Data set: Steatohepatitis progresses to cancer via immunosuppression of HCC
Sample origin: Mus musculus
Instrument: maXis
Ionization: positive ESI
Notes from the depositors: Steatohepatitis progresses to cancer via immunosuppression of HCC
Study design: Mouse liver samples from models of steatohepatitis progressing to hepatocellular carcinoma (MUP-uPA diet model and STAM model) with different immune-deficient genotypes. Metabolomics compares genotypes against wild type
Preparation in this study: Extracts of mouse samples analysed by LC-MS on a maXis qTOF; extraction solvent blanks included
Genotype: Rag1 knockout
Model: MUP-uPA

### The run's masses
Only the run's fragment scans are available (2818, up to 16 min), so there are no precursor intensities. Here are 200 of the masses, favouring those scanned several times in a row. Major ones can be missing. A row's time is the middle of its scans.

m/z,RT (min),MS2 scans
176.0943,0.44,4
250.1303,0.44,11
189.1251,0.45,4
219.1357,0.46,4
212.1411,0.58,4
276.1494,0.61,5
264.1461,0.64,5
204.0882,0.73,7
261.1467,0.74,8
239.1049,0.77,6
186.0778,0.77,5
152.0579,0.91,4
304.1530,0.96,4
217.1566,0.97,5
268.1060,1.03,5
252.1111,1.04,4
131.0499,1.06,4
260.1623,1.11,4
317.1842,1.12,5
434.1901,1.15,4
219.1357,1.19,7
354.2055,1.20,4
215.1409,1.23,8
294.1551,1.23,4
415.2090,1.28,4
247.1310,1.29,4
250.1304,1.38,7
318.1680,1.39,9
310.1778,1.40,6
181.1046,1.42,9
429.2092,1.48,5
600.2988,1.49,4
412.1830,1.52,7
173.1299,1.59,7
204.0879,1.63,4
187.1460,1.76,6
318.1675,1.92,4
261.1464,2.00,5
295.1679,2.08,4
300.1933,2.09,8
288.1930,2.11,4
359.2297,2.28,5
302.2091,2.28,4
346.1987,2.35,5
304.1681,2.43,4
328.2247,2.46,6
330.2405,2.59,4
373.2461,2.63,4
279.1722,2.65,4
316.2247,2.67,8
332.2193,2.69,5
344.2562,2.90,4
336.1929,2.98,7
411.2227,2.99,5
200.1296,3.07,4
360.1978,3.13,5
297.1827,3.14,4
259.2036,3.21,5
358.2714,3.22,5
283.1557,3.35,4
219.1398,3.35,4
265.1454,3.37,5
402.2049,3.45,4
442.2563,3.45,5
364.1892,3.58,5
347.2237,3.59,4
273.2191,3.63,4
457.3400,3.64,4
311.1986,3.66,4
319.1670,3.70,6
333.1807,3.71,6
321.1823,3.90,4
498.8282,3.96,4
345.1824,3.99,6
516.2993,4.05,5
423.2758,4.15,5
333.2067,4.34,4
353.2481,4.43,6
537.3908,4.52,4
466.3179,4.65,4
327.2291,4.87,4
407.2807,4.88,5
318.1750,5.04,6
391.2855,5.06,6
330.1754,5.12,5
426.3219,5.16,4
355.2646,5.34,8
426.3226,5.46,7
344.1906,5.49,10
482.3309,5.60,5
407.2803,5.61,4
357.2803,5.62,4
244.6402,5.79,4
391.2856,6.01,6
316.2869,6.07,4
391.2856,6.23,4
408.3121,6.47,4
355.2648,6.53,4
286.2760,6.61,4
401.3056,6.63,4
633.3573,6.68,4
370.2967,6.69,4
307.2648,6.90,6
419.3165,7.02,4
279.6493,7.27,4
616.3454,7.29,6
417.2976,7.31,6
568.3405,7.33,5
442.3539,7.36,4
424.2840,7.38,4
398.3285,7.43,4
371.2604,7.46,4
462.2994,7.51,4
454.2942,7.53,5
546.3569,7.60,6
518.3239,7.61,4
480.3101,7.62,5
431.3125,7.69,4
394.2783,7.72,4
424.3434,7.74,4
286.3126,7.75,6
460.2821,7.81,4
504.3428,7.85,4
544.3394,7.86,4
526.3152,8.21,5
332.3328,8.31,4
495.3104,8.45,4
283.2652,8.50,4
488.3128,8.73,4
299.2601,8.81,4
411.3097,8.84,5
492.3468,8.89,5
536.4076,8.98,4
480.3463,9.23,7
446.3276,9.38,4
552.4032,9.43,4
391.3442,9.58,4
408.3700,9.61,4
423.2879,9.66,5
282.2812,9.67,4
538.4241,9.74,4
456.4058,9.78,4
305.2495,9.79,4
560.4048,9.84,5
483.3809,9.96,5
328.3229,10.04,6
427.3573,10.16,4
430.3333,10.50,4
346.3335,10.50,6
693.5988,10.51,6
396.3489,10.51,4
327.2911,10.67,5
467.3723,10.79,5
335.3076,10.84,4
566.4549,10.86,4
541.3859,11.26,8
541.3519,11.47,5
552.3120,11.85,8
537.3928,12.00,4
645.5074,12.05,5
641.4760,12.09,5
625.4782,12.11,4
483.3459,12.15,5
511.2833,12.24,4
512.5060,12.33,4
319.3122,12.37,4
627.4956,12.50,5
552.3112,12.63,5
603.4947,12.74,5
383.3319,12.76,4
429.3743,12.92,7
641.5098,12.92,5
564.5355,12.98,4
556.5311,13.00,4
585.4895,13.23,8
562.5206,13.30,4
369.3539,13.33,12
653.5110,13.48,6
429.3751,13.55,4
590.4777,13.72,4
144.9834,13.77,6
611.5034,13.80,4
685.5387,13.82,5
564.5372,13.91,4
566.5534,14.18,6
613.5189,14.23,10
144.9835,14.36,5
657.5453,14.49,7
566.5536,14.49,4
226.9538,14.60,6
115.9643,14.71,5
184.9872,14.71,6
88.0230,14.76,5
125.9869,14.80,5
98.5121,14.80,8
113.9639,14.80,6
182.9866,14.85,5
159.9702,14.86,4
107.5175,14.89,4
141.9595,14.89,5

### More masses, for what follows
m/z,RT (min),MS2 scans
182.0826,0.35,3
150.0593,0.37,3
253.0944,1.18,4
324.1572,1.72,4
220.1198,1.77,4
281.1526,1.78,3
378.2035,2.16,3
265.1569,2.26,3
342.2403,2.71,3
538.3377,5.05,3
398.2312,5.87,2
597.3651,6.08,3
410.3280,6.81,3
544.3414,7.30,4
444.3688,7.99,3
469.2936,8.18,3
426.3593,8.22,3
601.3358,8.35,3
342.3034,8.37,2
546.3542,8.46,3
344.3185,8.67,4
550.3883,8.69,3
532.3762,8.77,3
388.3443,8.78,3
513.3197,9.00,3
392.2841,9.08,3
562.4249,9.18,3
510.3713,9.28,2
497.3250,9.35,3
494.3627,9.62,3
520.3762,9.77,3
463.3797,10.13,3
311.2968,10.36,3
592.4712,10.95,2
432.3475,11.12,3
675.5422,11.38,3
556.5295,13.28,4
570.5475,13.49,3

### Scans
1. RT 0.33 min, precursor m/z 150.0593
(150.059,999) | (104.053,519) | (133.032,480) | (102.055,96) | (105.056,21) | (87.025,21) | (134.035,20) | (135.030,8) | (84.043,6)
C5H11NO2S, seen as [M+H]+; assigned to Methionine, CSCCC(N)C(=O)O.
Structure candidates for C5H11NO2S [M+H]+, most likely first:
Methionine, CSCCC(N)C(=O)O: 0.91
something else: 0.09
Peaks:
87.025 = C4H7S+ (CH5NO2 lost)
102.055 = C4H8NO2+ (CH4S lost)
104.053 = C4H10NS+ (CH2O2 lost)
133.032 = C5H9O2S+ (NH3 lost)
150.059 = C5H12NO2S+ (precursor)

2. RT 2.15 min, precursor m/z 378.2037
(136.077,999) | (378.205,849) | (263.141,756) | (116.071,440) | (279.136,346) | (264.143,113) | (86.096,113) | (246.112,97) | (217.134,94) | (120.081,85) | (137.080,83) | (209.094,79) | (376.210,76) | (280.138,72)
[M+H]+ of C19H27N3O5; a weak lead is Val-Tyr-Pro, CC(C)C(N)C(=O)NC(Cc1ccc(O)cc1)C(=O)N1CCCC1C(=O)O or something close to it. Likely class: Carboxylic acids and derivatives.
Structure candidates for C19H27N3O5 [M+H]+, most likely first:
Val-Tyr-Pro, CC(C)C(N)C(=O)NC(Cc1ccc(O)cc1)C(=O)N1CCCC1C(=O)O: 0.13
NCCCCC(=O)NC(Cc1ccc(O)cc1)C(=O)N1CCCC1C(=O)O (in silico): 0.11
Tyr-Val-Pro, CC(C)C(NC(=O)C(N)Cc1ccc(O)cc1)C(=O)N1CCCC1C(=O)O: 0.07
something else: 0.69
Peaks:
86.096 = C5H12N+
116.071 = C5H10NO2+
120.081 = C8H10N+
136.077 = C8H10NO+
209.094 = C10H13N2O3+ (C9H15NO2 lost)
217.134 = C13H17N2O+ (C6H11NO4 lost)
263.141 = C14H19N2O3+ (C5H9NO2 lost)
279.136 = C14H19N2O4+ (C5H9NO lost)
378.205 = C19H28N3O5+ (precursor)

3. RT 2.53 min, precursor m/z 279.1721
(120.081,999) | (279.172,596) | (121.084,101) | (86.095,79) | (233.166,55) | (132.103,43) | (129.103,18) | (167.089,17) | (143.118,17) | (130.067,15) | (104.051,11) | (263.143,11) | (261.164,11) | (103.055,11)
Neutral formula C15H22N2O3 ([M+H]+); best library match H-Phe-Leu-OH, SMILES CC(C)CC(NC(=O)C(N)Cc1ccccc1)C(=O)O. The isomer Phenylalanylisoleucine (CCC(C)C(NC(=O)C(N)Cc1ccccc1)C(=O)O) fits about as well. Compound class: Organic acids and derivatives > Carboxylic acids and derivatives.
Peaks:
86.095 = C5H12N+ (C10H11NO3 lost)
103.055 = C8H7+ (C7H16N2O3 lost)
120.081 = C8H10N+ (C7H13NO3 lost)
132.103 = C6H14NO2+ (C9H9NO lost)
233.166 = C14H21N2O+ (CH2O2 lost)
279.172 = C15H23N2O3+ (precursor)

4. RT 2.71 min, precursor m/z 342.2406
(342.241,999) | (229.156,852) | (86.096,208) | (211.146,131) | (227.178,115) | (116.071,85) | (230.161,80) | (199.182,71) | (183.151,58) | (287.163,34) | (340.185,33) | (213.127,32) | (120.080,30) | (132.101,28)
[M+H]+ of C17H31N3O4. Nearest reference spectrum diprotin A, CCC(C)C(N)C(=O)N1CCCC1C(=O)NC(C(=O)O)C(C)CC; the fit is partial, so an isomer is as likely.
Peaks:
86.096 = C5H12N+
132.101 = C6H14NO2+
183.151 = C10H19N2O+ (C7H13NO3 lost)
211.146 = C11H19N2O2+ (C6H13NO2 lost)
229.156 = C11H21N2O3+ (C6H11NO lost)
342.241 = C17H32N3O4+ (precursor)

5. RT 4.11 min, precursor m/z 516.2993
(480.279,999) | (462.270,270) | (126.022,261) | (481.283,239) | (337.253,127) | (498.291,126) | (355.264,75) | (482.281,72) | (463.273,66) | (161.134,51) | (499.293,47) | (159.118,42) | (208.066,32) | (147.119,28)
Tentative: taurohyocholic acid (C26H45NO7S, [M+H]+), C1(O)C(O)C2CC(O)CCC2(C)C2CCC3(C)C(C(C)CCC(=O)NCCS(=O)(=O)O)CCC3C12, or a close isomer. Belongs to Steroids and steroid derivatives.
Peaks:
126.022 = C2H8NO3S+
337.253 = C24H33O+
355.264 = C24H35O2+
462.270 = C26H40NO4S+ (3 H2O lost)
480.279 = C26H42NO5S+ (2 H2O lost)
498.291 = C26H44NO6S+ (H2O lost)

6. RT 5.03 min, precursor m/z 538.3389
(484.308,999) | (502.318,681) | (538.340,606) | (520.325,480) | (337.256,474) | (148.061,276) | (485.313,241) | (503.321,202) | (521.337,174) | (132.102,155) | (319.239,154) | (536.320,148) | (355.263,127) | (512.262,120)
[M+H]+ of C29H47NO8; probably Glu-CA, CC(CCC(=O)NC(CCC(=O)O)C(=O)O)C1CCC2C3C(O)CC4CC(O)CCC4(C)C3CC(O)C12C or a near isomer. Likely class: Steroids and steroid derivatives.
Structure candidates for C29H47NO8 [M+H]+, most likely first:
Glu-CA, CC(CCC(=O)NC(CCC(=O)O)C(=O)O)C1CCC2C3C(O)CC4CC(O)CCC4(C)C3CC(O)C12C: 0.19
something else: 0.81
Peaks:
132.102 = C6H14NO2+
148.061 = C5H10NO4+
355.263 = C24H35O2+ (C5H13NO6 lost)
484.308 = C29H42NO5+ (3 H2O lost)
502.318 = C29H44NO6+ (2 H2O lost)
520.325 = C29H46NO7+ (H2O lost)
538.340 = C29H48NO8+ (precursor)

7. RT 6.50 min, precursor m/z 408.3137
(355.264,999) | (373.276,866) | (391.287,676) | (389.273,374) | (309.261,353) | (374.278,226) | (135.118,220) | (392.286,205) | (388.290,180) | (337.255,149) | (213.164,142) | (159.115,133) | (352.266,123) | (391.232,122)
[M+NH4]+ of C24H38O4; probably 12-Ketolithocholic acid, CC(CCC(=O)O)C1CCC2C3CCC4CC(O)CCC4(C)C3CC(=O)C12C or a near isomer. Likely class: Steroids and steroid derivatives.
Structure candidates for C24H38O4 [M+NH4]+, most likely first:
12-Ketolithocholic acid, CC(CCC(=O)O)C1CCC2C3CCC4CC(O)CCC4(C)C3CC(=O)C12C: 0.45
3a,7k-chenodeoxy-cholic-acid, CC(CCC(=O)O)C1CCC2C3C(=O)CC4CC(O)CCC4(C)C3CCC12C: 0.07
3beta-Hydroxy-11-oxo-5beta-cholan-24-oic Acid, CC(CCC(=O)O)C1CCC2C3CCC4CC(O)CCC4(C)C3C(=O)CC12C: 0.04
CC(CCC(=O)O)C1CCC2C3CCC4CCCCC4(C)C3C(=O)C(O)C12C: 0.03
something else: 0.41
Peaks:
135.118 = C10H15+
213.164 = C16H21+
309.261 = C23H33+
337.255 = C24H33O+
355.264 = C24H35O2+ (2 H2O + NH3 lost)
373.276 = C24H37O3+ (H2O + NH3 lost)
391.287 = C24H39O4+ (NH3 lost)

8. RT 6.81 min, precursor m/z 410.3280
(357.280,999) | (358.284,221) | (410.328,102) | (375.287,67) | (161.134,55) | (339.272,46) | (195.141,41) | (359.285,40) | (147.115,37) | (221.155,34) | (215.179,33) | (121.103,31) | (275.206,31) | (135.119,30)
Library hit: Deoxycholic acid; C24H40O4; [M+NH4]+; C1C(O)CCC2(C)C1CCC1C2CC(O)C2(C)C(C(C)CCC(=O)O)CCC12. Could also be ChenoDeoxyCholic acid (CC(CCC(=O)O)C1CCC2C3C(O)CC4CC(O)CCC4(C)C3CCC12C). (Steroids and steroid derivatives).
Peaks:
121.103 = C9H13+
135.119 = C10H15+
161.134 = C12H17+
195.141 = C12H19O2+
215.179 = C16H23+
221.155 = C14H21O2+ (C10H23NO2 lost)
339.272 = C24H35O+
357.280 = C24H37O2+ (2 H2O + NH3 lost)
375.287 = C24H39O3+ (H2O + NH3 lost)
410.328 = C24H44NO4+ (precursor)

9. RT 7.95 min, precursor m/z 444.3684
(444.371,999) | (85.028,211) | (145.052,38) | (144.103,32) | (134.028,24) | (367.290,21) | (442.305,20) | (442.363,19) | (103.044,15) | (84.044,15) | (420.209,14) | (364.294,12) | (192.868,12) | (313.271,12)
Level 3: CAR 18:0;O | C25H49NO5 | [M+H]+. Only the carbons, unsaturation and extra oxygens of the chain are known.
Peaks:
84.044 = C4H6NO+
85.028 = C4H5O2+
144.103 = C7H14NO2+
145.052 = C6H9O4+
444.371 = C25H50NO5+ (precursor)

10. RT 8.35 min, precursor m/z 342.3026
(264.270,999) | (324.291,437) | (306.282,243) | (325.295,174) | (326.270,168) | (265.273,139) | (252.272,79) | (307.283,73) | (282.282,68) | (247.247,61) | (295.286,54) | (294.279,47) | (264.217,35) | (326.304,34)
Tentative: Cer 18:1;O2/2:0 (C20H39NO3, [M+H]+). (ceramide).
Peaks:
252.272 = C17H34N+ (C3H6O3 lost)
264.270 = C18H34N+ (C2H6O3 lost)
282.282 = C18H36NO+ (C2H4O2 lost)
294.279 = C19H36NO+ (CH4O2 lost)
306.282 = C20H36NO+ (2 H2O lost)
324.291 = C20H38NO2+ (H2O lost)

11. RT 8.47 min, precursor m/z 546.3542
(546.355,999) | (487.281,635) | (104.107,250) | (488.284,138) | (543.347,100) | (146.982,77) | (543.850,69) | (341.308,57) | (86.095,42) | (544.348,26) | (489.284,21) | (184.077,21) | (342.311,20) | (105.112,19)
LPC 18:0, C26H54NO7P, [M+Na]+ (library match). The spectrum gives chain length, not branching or attachment site. Class: lysophosphatidylcholine.
Peaks:
86.095 = C5H12N+
104.107 = C5H14NO+
146.982 = C2H5NaO4P+
341.308 = C21H41O3+
487.281 = C23H45NaO7P+ (C3H9N lost)

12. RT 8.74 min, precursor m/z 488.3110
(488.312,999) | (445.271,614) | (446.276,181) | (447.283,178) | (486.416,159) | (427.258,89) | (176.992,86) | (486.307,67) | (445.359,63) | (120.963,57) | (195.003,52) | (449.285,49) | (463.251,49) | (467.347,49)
Probably LPE O-18:1, C23H48NO6P, as [M+Na]+.
Peaks:
176.992 = C3H7NaO5P+
195.003 = C3H9NaO6P+
427.258 = C21H41NaO5P+ (C2H7NO lost)
445.271 = C21H43NaO6P+ (C2H5N lost)
447.283 = C21H45NaO6P+ (C2H3N lost)
488.312 = C23H48NNaO6P+ (precursor)

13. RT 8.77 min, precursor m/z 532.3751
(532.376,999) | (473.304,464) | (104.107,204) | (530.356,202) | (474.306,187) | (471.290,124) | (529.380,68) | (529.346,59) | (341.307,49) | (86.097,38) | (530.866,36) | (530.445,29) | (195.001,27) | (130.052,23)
Tentatively the lipid LPC O-18:0 (C26H56NO6P, [M+Na]+).
Peaks:
86.097 = C5H12N+
104.107 = C5H14NO+
130.052 = C5H8NO3+
341.307 = C21H41O3+
473.304 = C23H47NaO6P+ (C3H9N lost)
532.376 = C26H56NNaO6P+ (precursor)

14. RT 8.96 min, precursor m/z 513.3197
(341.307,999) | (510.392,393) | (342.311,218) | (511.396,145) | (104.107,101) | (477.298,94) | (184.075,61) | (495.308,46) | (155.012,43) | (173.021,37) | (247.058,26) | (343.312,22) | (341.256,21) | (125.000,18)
Probably LPG 18:0, C24H49O9P, as [M+H]+.
Peaks:
341.307 = C21H41O3+ (C3H9O6P lost)
477.298 = C24H46O7P+ (2 H2O lost)
495.308 = C24H48O8P+ (H2O lost)

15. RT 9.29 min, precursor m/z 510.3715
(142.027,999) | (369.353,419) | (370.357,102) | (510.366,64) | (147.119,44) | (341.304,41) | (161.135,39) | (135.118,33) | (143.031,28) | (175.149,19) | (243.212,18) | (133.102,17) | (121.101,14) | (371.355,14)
[M+H]+ of C29H52NO4P; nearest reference CC(C)CCCC(C)C1CCC2C3CC=C4CC(OP(=O)(O)OCCN)CCC4(C)C3CCC12C, or a close isomer.
Peaks:
121.101 = C9H13+
133.102 = C10H13+
135.118 = C10H15+
142.027 = C2H9NO4P+
147.119 = C11H15+
161.135 = C12H17+
175.149 = C13H19+
243.212 = C18H27+
369.353 = C27H45+ (C2H8NO4P lost)

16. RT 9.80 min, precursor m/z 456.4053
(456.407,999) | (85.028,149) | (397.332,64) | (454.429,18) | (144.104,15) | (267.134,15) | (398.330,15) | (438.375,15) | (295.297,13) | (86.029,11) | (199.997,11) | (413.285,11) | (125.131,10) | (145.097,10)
Lipid: CAR 20:0 (C27H53NO4, [M+H]+).
Peaks:
85.028 = C4H5O2+
397.332 = C24H45O4+ (C3H9N lost)
398.330 = C23H44NO4+ (C4H10 lost)
456.407 = C27H54NO4+ (precursor)

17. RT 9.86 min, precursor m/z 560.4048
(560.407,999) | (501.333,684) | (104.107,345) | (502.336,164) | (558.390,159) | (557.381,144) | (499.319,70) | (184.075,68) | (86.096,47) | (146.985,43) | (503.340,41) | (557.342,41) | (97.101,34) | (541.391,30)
Probably LPC O-20:0, C28H60NO6P, as [M+Na]+.
Peaks:
86.096 = C5H12N+
97.101 = C7H13+
104.107 = C5H14NO+
146.985 = C4H4O4P+
501.333 = C25H51NaO6P+ (C3H9N lost)
560.407 = C28H60NNaO6P+ (precursor)

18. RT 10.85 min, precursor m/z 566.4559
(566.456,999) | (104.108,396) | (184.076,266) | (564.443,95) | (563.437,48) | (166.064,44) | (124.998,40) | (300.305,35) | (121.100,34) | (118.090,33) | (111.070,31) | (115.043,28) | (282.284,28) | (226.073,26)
Probably LPC O-22:0, C30H64NO6P, as [M+H]+.

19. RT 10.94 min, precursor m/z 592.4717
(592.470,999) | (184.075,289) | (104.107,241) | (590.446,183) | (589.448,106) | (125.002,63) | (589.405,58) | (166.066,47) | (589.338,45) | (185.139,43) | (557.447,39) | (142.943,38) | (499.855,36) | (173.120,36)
Probably LPC O-24:1, C32H66NO6P, as [M+H]+.
Peaks:
104.107 = C5H14NO+
125.002 = C2H6O4P+
173.120 = C9H17O3+
592.470 = C32H67NO6P+ (precursor)

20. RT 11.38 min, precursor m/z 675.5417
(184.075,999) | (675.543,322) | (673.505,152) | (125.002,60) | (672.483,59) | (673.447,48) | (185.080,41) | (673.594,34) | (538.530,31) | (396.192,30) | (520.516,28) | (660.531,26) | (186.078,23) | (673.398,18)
Lipid: SM 32:1;O2 (C37H75N2O6P, [M+H]+).
Peaks:
125.002 = C2H6O4P+
675.543 = C37H76N2O6P+ (precursor)

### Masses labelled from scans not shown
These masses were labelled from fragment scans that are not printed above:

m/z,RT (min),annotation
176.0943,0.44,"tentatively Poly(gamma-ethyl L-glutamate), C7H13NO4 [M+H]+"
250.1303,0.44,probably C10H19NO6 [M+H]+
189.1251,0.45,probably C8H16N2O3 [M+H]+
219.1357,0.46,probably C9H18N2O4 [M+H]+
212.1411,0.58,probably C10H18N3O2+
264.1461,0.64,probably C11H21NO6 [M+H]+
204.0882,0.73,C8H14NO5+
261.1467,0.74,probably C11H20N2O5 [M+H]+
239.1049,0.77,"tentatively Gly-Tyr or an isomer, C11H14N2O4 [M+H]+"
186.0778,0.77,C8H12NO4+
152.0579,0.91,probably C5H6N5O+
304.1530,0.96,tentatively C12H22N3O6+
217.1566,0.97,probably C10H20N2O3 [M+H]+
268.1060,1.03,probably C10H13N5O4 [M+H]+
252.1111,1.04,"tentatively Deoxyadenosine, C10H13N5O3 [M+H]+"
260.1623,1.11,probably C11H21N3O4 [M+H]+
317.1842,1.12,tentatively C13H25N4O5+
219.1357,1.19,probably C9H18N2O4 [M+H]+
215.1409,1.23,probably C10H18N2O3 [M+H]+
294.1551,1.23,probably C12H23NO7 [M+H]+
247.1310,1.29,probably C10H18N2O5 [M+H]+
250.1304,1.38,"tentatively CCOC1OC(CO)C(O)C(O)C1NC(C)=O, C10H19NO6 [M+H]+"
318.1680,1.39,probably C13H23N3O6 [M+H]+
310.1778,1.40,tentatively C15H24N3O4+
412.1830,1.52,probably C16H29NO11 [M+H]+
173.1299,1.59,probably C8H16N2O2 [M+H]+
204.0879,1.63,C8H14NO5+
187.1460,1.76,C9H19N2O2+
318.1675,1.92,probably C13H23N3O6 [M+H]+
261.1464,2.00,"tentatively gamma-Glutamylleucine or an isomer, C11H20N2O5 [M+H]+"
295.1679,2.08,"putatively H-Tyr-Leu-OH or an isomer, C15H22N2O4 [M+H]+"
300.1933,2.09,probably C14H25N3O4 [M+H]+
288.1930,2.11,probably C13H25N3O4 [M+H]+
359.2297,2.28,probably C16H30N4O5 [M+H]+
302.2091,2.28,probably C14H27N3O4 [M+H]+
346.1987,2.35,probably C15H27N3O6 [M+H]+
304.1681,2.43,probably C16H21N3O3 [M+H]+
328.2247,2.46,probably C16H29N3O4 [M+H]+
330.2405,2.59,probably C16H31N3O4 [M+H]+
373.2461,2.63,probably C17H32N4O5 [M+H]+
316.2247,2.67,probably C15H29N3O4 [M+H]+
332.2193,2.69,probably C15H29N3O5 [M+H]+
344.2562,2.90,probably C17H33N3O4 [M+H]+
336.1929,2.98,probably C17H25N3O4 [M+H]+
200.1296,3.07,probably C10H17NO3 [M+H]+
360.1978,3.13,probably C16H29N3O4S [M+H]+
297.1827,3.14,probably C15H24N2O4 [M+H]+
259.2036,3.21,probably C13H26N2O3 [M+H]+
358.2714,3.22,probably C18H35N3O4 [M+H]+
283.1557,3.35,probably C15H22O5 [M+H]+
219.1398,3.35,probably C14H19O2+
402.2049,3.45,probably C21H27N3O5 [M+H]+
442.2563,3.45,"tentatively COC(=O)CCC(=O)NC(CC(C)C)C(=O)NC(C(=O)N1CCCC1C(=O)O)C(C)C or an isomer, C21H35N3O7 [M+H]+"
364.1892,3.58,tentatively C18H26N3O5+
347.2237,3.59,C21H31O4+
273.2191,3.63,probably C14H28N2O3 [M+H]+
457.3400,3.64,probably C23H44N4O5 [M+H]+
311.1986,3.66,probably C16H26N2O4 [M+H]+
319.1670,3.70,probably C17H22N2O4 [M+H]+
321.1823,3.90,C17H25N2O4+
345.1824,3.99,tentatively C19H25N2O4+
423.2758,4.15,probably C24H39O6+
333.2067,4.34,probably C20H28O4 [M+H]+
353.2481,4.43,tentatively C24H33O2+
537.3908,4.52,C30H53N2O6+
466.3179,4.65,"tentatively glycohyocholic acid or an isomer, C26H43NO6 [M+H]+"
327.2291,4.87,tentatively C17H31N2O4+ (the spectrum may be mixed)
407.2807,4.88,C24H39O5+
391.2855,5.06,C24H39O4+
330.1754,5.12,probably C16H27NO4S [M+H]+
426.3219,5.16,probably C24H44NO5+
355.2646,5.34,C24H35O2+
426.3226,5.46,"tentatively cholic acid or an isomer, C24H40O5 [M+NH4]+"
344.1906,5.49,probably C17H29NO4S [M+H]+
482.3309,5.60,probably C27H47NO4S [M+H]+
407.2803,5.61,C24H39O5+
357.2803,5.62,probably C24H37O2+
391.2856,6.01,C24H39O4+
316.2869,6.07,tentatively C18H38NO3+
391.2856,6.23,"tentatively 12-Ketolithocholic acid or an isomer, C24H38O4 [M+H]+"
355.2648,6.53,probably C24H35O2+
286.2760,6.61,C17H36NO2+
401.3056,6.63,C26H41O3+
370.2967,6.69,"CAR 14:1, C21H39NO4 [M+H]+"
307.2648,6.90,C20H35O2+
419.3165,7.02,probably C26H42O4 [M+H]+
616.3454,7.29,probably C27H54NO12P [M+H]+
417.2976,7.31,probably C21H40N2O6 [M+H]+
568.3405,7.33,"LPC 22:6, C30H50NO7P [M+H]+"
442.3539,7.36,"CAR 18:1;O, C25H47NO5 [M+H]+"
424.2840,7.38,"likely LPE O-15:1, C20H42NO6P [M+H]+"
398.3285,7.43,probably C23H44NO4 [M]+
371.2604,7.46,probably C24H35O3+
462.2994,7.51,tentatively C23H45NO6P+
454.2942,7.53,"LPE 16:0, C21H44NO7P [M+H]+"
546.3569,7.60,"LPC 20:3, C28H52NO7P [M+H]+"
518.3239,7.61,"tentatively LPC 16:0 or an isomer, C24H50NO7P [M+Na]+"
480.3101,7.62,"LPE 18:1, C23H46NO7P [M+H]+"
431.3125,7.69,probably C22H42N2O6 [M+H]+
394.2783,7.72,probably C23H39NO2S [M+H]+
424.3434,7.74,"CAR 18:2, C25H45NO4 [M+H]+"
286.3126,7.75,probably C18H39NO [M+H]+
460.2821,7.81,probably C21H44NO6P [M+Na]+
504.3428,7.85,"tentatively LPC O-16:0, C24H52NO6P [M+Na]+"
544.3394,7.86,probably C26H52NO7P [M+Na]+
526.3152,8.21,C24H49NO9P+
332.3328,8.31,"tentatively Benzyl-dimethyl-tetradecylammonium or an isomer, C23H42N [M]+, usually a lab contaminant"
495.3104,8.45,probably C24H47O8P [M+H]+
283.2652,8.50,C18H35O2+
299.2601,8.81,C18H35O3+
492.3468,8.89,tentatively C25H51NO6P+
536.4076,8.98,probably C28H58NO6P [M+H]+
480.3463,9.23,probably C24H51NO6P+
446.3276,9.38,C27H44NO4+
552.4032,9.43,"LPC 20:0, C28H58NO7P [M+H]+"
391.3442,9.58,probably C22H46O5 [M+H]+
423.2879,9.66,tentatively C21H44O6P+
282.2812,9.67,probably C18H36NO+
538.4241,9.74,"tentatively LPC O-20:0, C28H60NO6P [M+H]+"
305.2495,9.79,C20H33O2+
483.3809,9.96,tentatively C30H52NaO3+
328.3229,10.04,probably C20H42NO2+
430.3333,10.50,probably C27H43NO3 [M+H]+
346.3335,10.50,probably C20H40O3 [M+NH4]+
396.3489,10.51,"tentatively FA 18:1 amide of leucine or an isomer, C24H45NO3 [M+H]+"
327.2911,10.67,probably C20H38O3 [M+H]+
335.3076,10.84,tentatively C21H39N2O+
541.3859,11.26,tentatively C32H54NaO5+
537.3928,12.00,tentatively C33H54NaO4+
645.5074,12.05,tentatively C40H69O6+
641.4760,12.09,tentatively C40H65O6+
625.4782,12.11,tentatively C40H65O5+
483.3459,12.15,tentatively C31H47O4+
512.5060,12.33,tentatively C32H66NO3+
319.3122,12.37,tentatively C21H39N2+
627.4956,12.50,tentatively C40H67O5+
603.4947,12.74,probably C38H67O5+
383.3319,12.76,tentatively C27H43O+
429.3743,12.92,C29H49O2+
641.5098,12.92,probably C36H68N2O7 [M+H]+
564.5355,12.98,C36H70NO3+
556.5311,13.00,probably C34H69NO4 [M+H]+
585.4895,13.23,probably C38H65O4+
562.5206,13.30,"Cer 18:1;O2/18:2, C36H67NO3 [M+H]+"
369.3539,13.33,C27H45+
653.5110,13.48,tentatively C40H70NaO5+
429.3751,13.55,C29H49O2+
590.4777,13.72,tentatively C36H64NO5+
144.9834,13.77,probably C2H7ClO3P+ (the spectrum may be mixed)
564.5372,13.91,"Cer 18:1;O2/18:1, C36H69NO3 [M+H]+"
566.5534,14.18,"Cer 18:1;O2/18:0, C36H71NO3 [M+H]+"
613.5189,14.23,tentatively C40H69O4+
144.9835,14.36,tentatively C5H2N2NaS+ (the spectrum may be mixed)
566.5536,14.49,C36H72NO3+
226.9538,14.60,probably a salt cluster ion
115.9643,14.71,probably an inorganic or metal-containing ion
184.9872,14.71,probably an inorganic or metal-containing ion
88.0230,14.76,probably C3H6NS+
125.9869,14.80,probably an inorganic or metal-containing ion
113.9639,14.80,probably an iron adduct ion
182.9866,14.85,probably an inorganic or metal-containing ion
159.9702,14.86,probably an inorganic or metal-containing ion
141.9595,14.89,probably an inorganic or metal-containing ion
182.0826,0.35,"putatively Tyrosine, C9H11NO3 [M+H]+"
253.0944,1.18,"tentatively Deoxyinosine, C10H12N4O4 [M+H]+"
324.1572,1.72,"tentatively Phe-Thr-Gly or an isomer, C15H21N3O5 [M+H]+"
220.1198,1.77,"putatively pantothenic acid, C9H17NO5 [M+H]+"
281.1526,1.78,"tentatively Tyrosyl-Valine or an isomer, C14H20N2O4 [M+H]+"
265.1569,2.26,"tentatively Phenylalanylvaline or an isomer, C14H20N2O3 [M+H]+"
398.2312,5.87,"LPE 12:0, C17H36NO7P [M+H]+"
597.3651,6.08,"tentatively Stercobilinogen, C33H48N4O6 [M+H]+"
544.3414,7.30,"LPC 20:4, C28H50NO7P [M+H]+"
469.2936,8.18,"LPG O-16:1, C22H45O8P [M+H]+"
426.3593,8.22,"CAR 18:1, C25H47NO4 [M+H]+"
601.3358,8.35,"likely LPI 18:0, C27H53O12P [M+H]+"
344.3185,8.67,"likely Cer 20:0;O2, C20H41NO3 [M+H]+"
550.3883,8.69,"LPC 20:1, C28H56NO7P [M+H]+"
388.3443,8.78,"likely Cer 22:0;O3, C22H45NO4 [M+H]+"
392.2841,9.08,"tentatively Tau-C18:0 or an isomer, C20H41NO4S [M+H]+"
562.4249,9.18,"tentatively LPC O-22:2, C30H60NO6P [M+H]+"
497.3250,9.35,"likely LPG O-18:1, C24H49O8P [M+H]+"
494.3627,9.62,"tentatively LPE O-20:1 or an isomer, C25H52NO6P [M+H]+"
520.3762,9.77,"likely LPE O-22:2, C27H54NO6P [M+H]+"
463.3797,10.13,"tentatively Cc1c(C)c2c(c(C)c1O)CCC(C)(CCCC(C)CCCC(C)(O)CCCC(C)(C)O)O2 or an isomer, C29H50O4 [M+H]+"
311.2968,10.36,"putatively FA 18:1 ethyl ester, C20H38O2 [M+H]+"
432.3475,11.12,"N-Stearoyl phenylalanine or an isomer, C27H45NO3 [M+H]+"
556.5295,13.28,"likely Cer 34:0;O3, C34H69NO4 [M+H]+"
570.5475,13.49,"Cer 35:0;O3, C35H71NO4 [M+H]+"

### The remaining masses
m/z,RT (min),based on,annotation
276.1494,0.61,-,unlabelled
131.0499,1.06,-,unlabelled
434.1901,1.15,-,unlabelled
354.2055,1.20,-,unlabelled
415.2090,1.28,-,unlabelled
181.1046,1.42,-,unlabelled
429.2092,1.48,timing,probably [M+NH4]+ of the molecule that gives 412.1830 (C16H29NO11)
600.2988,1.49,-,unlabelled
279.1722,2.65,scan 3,"putatively H-Phe-Leu-OH or an isomer, C15H22N2O3 [M+H]+"
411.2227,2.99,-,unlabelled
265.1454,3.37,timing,probably [M+H-H2O]+ of the molecule that gives 283.1557 (C15H22O5)
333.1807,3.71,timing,probably [M+Na]+ of the molecule that gives 311.1986 (C16H26N2O4)
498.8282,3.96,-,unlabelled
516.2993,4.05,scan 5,"tentatively taurohyocholic acid or an isomer, C26H45NO7S [M+H]+"
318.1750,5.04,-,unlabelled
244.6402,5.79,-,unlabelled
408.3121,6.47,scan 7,"likely 12-Ketolithocholic acid or an isomer, C24H38O4 [M+NH4]+"
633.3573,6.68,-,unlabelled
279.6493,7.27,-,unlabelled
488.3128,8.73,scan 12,"likely LPE O-18:1, C23H48NO6P [M+Na]+"
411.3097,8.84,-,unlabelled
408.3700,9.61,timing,probably [M+NH4]+ of the molecule that gives 391.3442 (C22H46O5)
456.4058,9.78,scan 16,"CAR 20:0, C27H53NO4 [M+H]+"
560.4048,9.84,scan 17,"likely LPC O-20:0, C28H60NO6P [M+Na]+"
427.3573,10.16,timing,probably [M+H-2H2O]+ of the molecule that gives 463.3797 (C29H50O4)
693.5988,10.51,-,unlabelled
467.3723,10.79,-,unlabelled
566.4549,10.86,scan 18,"likely LPC O-22:0, C30H64NO6P [M+H]+"
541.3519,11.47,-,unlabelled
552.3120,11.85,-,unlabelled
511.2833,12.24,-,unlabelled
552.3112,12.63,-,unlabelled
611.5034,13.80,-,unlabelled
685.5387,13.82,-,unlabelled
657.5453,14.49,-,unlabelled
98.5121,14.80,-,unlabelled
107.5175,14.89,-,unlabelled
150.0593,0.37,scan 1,"Methionine, C5H11NO2S [M+H]+"
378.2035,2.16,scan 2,"tentatively Val-Tyr-Pro or an isomer, C19H27N3O5 [M+H]+"
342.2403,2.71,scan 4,"tentatively diprotin A or an isomer, C17H31N3O4 [M+H]+"
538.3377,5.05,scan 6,"likely Glu-CA or an isomer, C29H47NO8 [M+H]+"
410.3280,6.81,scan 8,"putatively Deoxycholic acid or an isomer, C24H40O4 [M+NH4]+"
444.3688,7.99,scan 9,"CAR 18:0;O, C25H49NO5 [M+H]+"
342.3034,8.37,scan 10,"tentatively Cer 18:1;O2/2:0 or an isomer, C20H39NO3 [M+H]+"
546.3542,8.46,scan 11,"putatively LPC 18:0, C26H54NO7P [M+Na]+"
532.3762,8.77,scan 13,"tentatively LPC O-18:0, C26H56NO6P [M+Na]+"
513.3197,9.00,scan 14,"likely LPG 18:0, C24H49O9P [M+H]+"
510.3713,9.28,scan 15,"tentatively CC(C)CCCC(C)C1CCC2C3CC=C4CC(OP(=O)(O)OCCN)CCC4(C)C3CCC12C or an isomer, C29H52NO4P [M+H]+"
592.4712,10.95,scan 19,"likely LPC O-24:1, C32H66NO6P [M+H]+"
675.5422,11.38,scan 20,"SM 32:1;O2, C37H75N2O6P [M+H]+"

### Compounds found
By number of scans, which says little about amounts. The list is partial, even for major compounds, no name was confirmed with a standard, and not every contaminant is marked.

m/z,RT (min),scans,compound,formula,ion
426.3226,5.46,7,tentatively cholic acid or an isomer,C24H40O5,[M+NH4]+
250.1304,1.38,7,tentatively CCOC1OC(CO)C(O)C(O)C1NC(C)=O,C10H19NO6,[M+H]+
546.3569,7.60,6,LPC 20:3,C28H52NO7P,[M+H]+
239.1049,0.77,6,tentatively Gly-Tyr or an isomer,C11H14N2O4,[M+H]+
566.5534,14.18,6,Cer 18:1;O2/18:0,C36H71NO3,[M+H]+
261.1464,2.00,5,tentatively gamma-Glutamylleucine or an isomer,C11H20N2O5,[M+H]+
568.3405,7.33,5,LPC 22:6,C30H50NO7P,[M+H]+
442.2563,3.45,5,tentatively COC(=O)CCC(=O)NC(CC(C)C)C(=O)NC(C(=O)N1CCCC1C(=O)O)C(C)C or an isomer,C21H35N3O7,[M+H]+
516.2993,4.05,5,tentatively taurohyocholic acid or an isomer,C26H45NO7S,[M+H]+
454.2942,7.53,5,LPE 16:0,C21H44NO7P,[M+H]+
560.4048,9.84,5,likely LPC O-20:0,C28H60NO6P,[M+Na]+
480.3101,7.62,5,LPE 18:1,C23H46NO7P,[M+H]+
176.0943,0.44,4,tentatively Poly(gamma-ethyl L-glutamate),C7H13NO4,[M+H]+
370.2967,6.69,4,CAR 14:1,C21H39NO4,[M+H]+
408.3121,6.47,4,likely 12-Ketolithocholic acid or an isomer,C24H38O4,[M+NH4]+
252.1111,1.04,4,tentatively Deoxyadenosine,C10H13N5O3,[M+H]+
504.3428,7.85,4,tentatively LPC O-16:0,C24H52NO6P,[M+Na]+
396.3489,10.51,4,tentatively FA 18:1 amide of leucine or an isomer,C24H45NO3,[M+H]+
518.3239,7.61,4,tentatively LPC 16:0 or an isomer,C24H50NO7P,[M+Na]+
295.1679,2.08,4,putatively H-Tyr-Leu-OH or an isomer,C15H22N2O4,[M+H]+
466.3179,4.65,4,tentatively glycohyocholic acid or an isomer,C26H43NO6,[M+H]+
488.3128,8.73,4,likely LPE O-18:1,C23H48NO6P,[M+Na]+
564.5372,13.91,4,Cer 18:1;O2/18:1,C36H69NO3,[M+H]+
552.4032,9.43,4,LPC 20:0,C28H58NO7P,[M+H]+
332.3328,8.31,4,"tentatively Benzyl-dimethyl-tetradecylammonium or an isomer, usually a lab contaminant",C23H42N,[M]+
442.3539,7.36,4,CAR 18:1;O,C25H47NO5,[M+H]+
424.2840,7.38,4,likely LPE O-15:1,C20H42NO6P,[M+H]+
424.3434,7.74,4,CAR 18:2,C25H45NO4,[M+H]+
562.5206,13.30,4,Cer 18:1;O2/18:2,C36H67NO3,[M+H]+
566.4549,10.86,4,likely LPC O-22:0,C30H64NO6P,[M+H]+
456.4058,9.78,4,CAR 20:0,C27H53NO4,[M+H]+
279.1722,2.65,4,putatively H-Phe-Leu-OH or an isomer,C15H22N2O3,[M+H]+
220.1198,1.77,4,putatively pantothenic acid,C9H17NO5,[M+H]+
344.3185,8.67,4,likely Cer 20:0;O2,C20H41NO3,[M+H]+
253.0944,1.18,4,tentatively Deoxyinosine,C10H12N4O4,[M+H]+
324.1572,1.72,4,tentatively Phe-Thr-Gly or an isomer,C15H21N3O5,[M+H]+
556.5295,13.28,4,likely Cer 34:0;O3,C34H69NO4,[M+H]+
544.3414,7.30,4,LPC 20:4,C28H50NO7P,[M+H]+
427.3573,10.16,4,tentatively Cc1c(C)c2c(c(C)c1O)CCC(C)(CCCC(C)CCCC(C)(O)CCCC(C)(C)O)O2 or an isomer,C29H50O4,probably [M+H-2H2O]+
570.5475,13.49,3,Cer 35:0;O3,C35H71NO4,[M+H]+
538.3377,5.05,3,likely Glu-CA or an isomer,C29H47NO8,[M+H]+
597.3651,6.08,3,tentatively Stercobilinogen,C33H48N4O6,[M+H]+
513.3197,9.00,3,likely LPG 18:0,C24H49O9P,[M+H]+
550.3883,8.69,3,LPC 20:1,C28H56NO7P,[M+H]+
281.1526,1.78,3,tentatively Tyrosyl-Valine or an isomer,C14H20N2O4,[M+H]+
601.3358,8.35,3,likely LPI 18:0,C27H53O12P,[M+H]+
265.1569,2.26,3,tentatively Phenylalanylvaline or an isomer,C14H20N2O3,[M+H]+
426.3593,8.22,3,CAR 18:1,C25H47NO4,[M+H]+
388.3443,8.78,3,likely Cer 22:0;O3,C22H45NO4,[M+H]+
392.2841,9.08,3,tentatively Tau-C18:0 or an isomer,C20H41NO4S,[M+H]+
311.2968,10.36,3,putatively FA 18:1 ethyl ester,C20H38O2,[M+H]+
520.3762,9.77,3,likely LPE O-22:2,C27H54NO6P,[M+H]+
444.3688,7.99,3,CAR 18:0;O,C25H49NO5,[M+H]+
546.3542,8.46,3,putatively LPC 18:0,C26H54NO7P,[M+Na]+
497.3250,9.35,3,likely LPG O-18:1,C24H49O8P,[M+H]+
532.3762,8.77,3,tentatively LPC O-18:0,C26H56NO6P,[M+Na]+
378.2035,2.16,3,tentatively Val-Tyr-Pro or an isomer,C19H27N3O5,[M+H]+
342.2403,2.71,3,tentatively diprotin A or an isomer,C17H31N3O4,[M+H]+
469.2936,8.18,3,LPG O-16:1,C22H45O8P,[M+H]+
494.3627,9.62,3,tentatively LPE O-20:1 or an isomer,C25H52NO6P,[M+H]+
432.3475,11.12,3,N-Stearoyl phenylalanine or an isomer,C27H45NO3,[M+H]+
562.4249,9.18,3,tentatively LPC O-22:2,C30H60NO6P,[M+H]+
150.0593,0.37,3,Methionine,C5H11NO2S,[M+H]+
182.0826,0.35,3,putatively Tyrosine,C9H11NO3,[M+H]+
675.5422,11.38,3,SM 32:1;O2,C37H75N2O6P,[M+H]+
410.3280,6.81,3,putatively Deoxycholic acid or an isomer,C24H40O4,[M+NH4]+
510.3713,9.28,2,tentatively CC(C)CCCC(C)C1CCC2C3CC=C4CC(OP(=O)(O)OCCN)CCC4(C)C3CCC12C or an isomer,C29H52NO4P,[M+H]+
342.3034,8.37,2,tentatively Cer 18:1;O2/2:0 or an isomer,C20H39NO3,[M+H]+
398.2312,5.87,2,LPE 12:0,C17H36NO7P,[M+H]+
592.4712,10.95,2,likely LPC O-24:1,C32H66NO6P,[M+H]+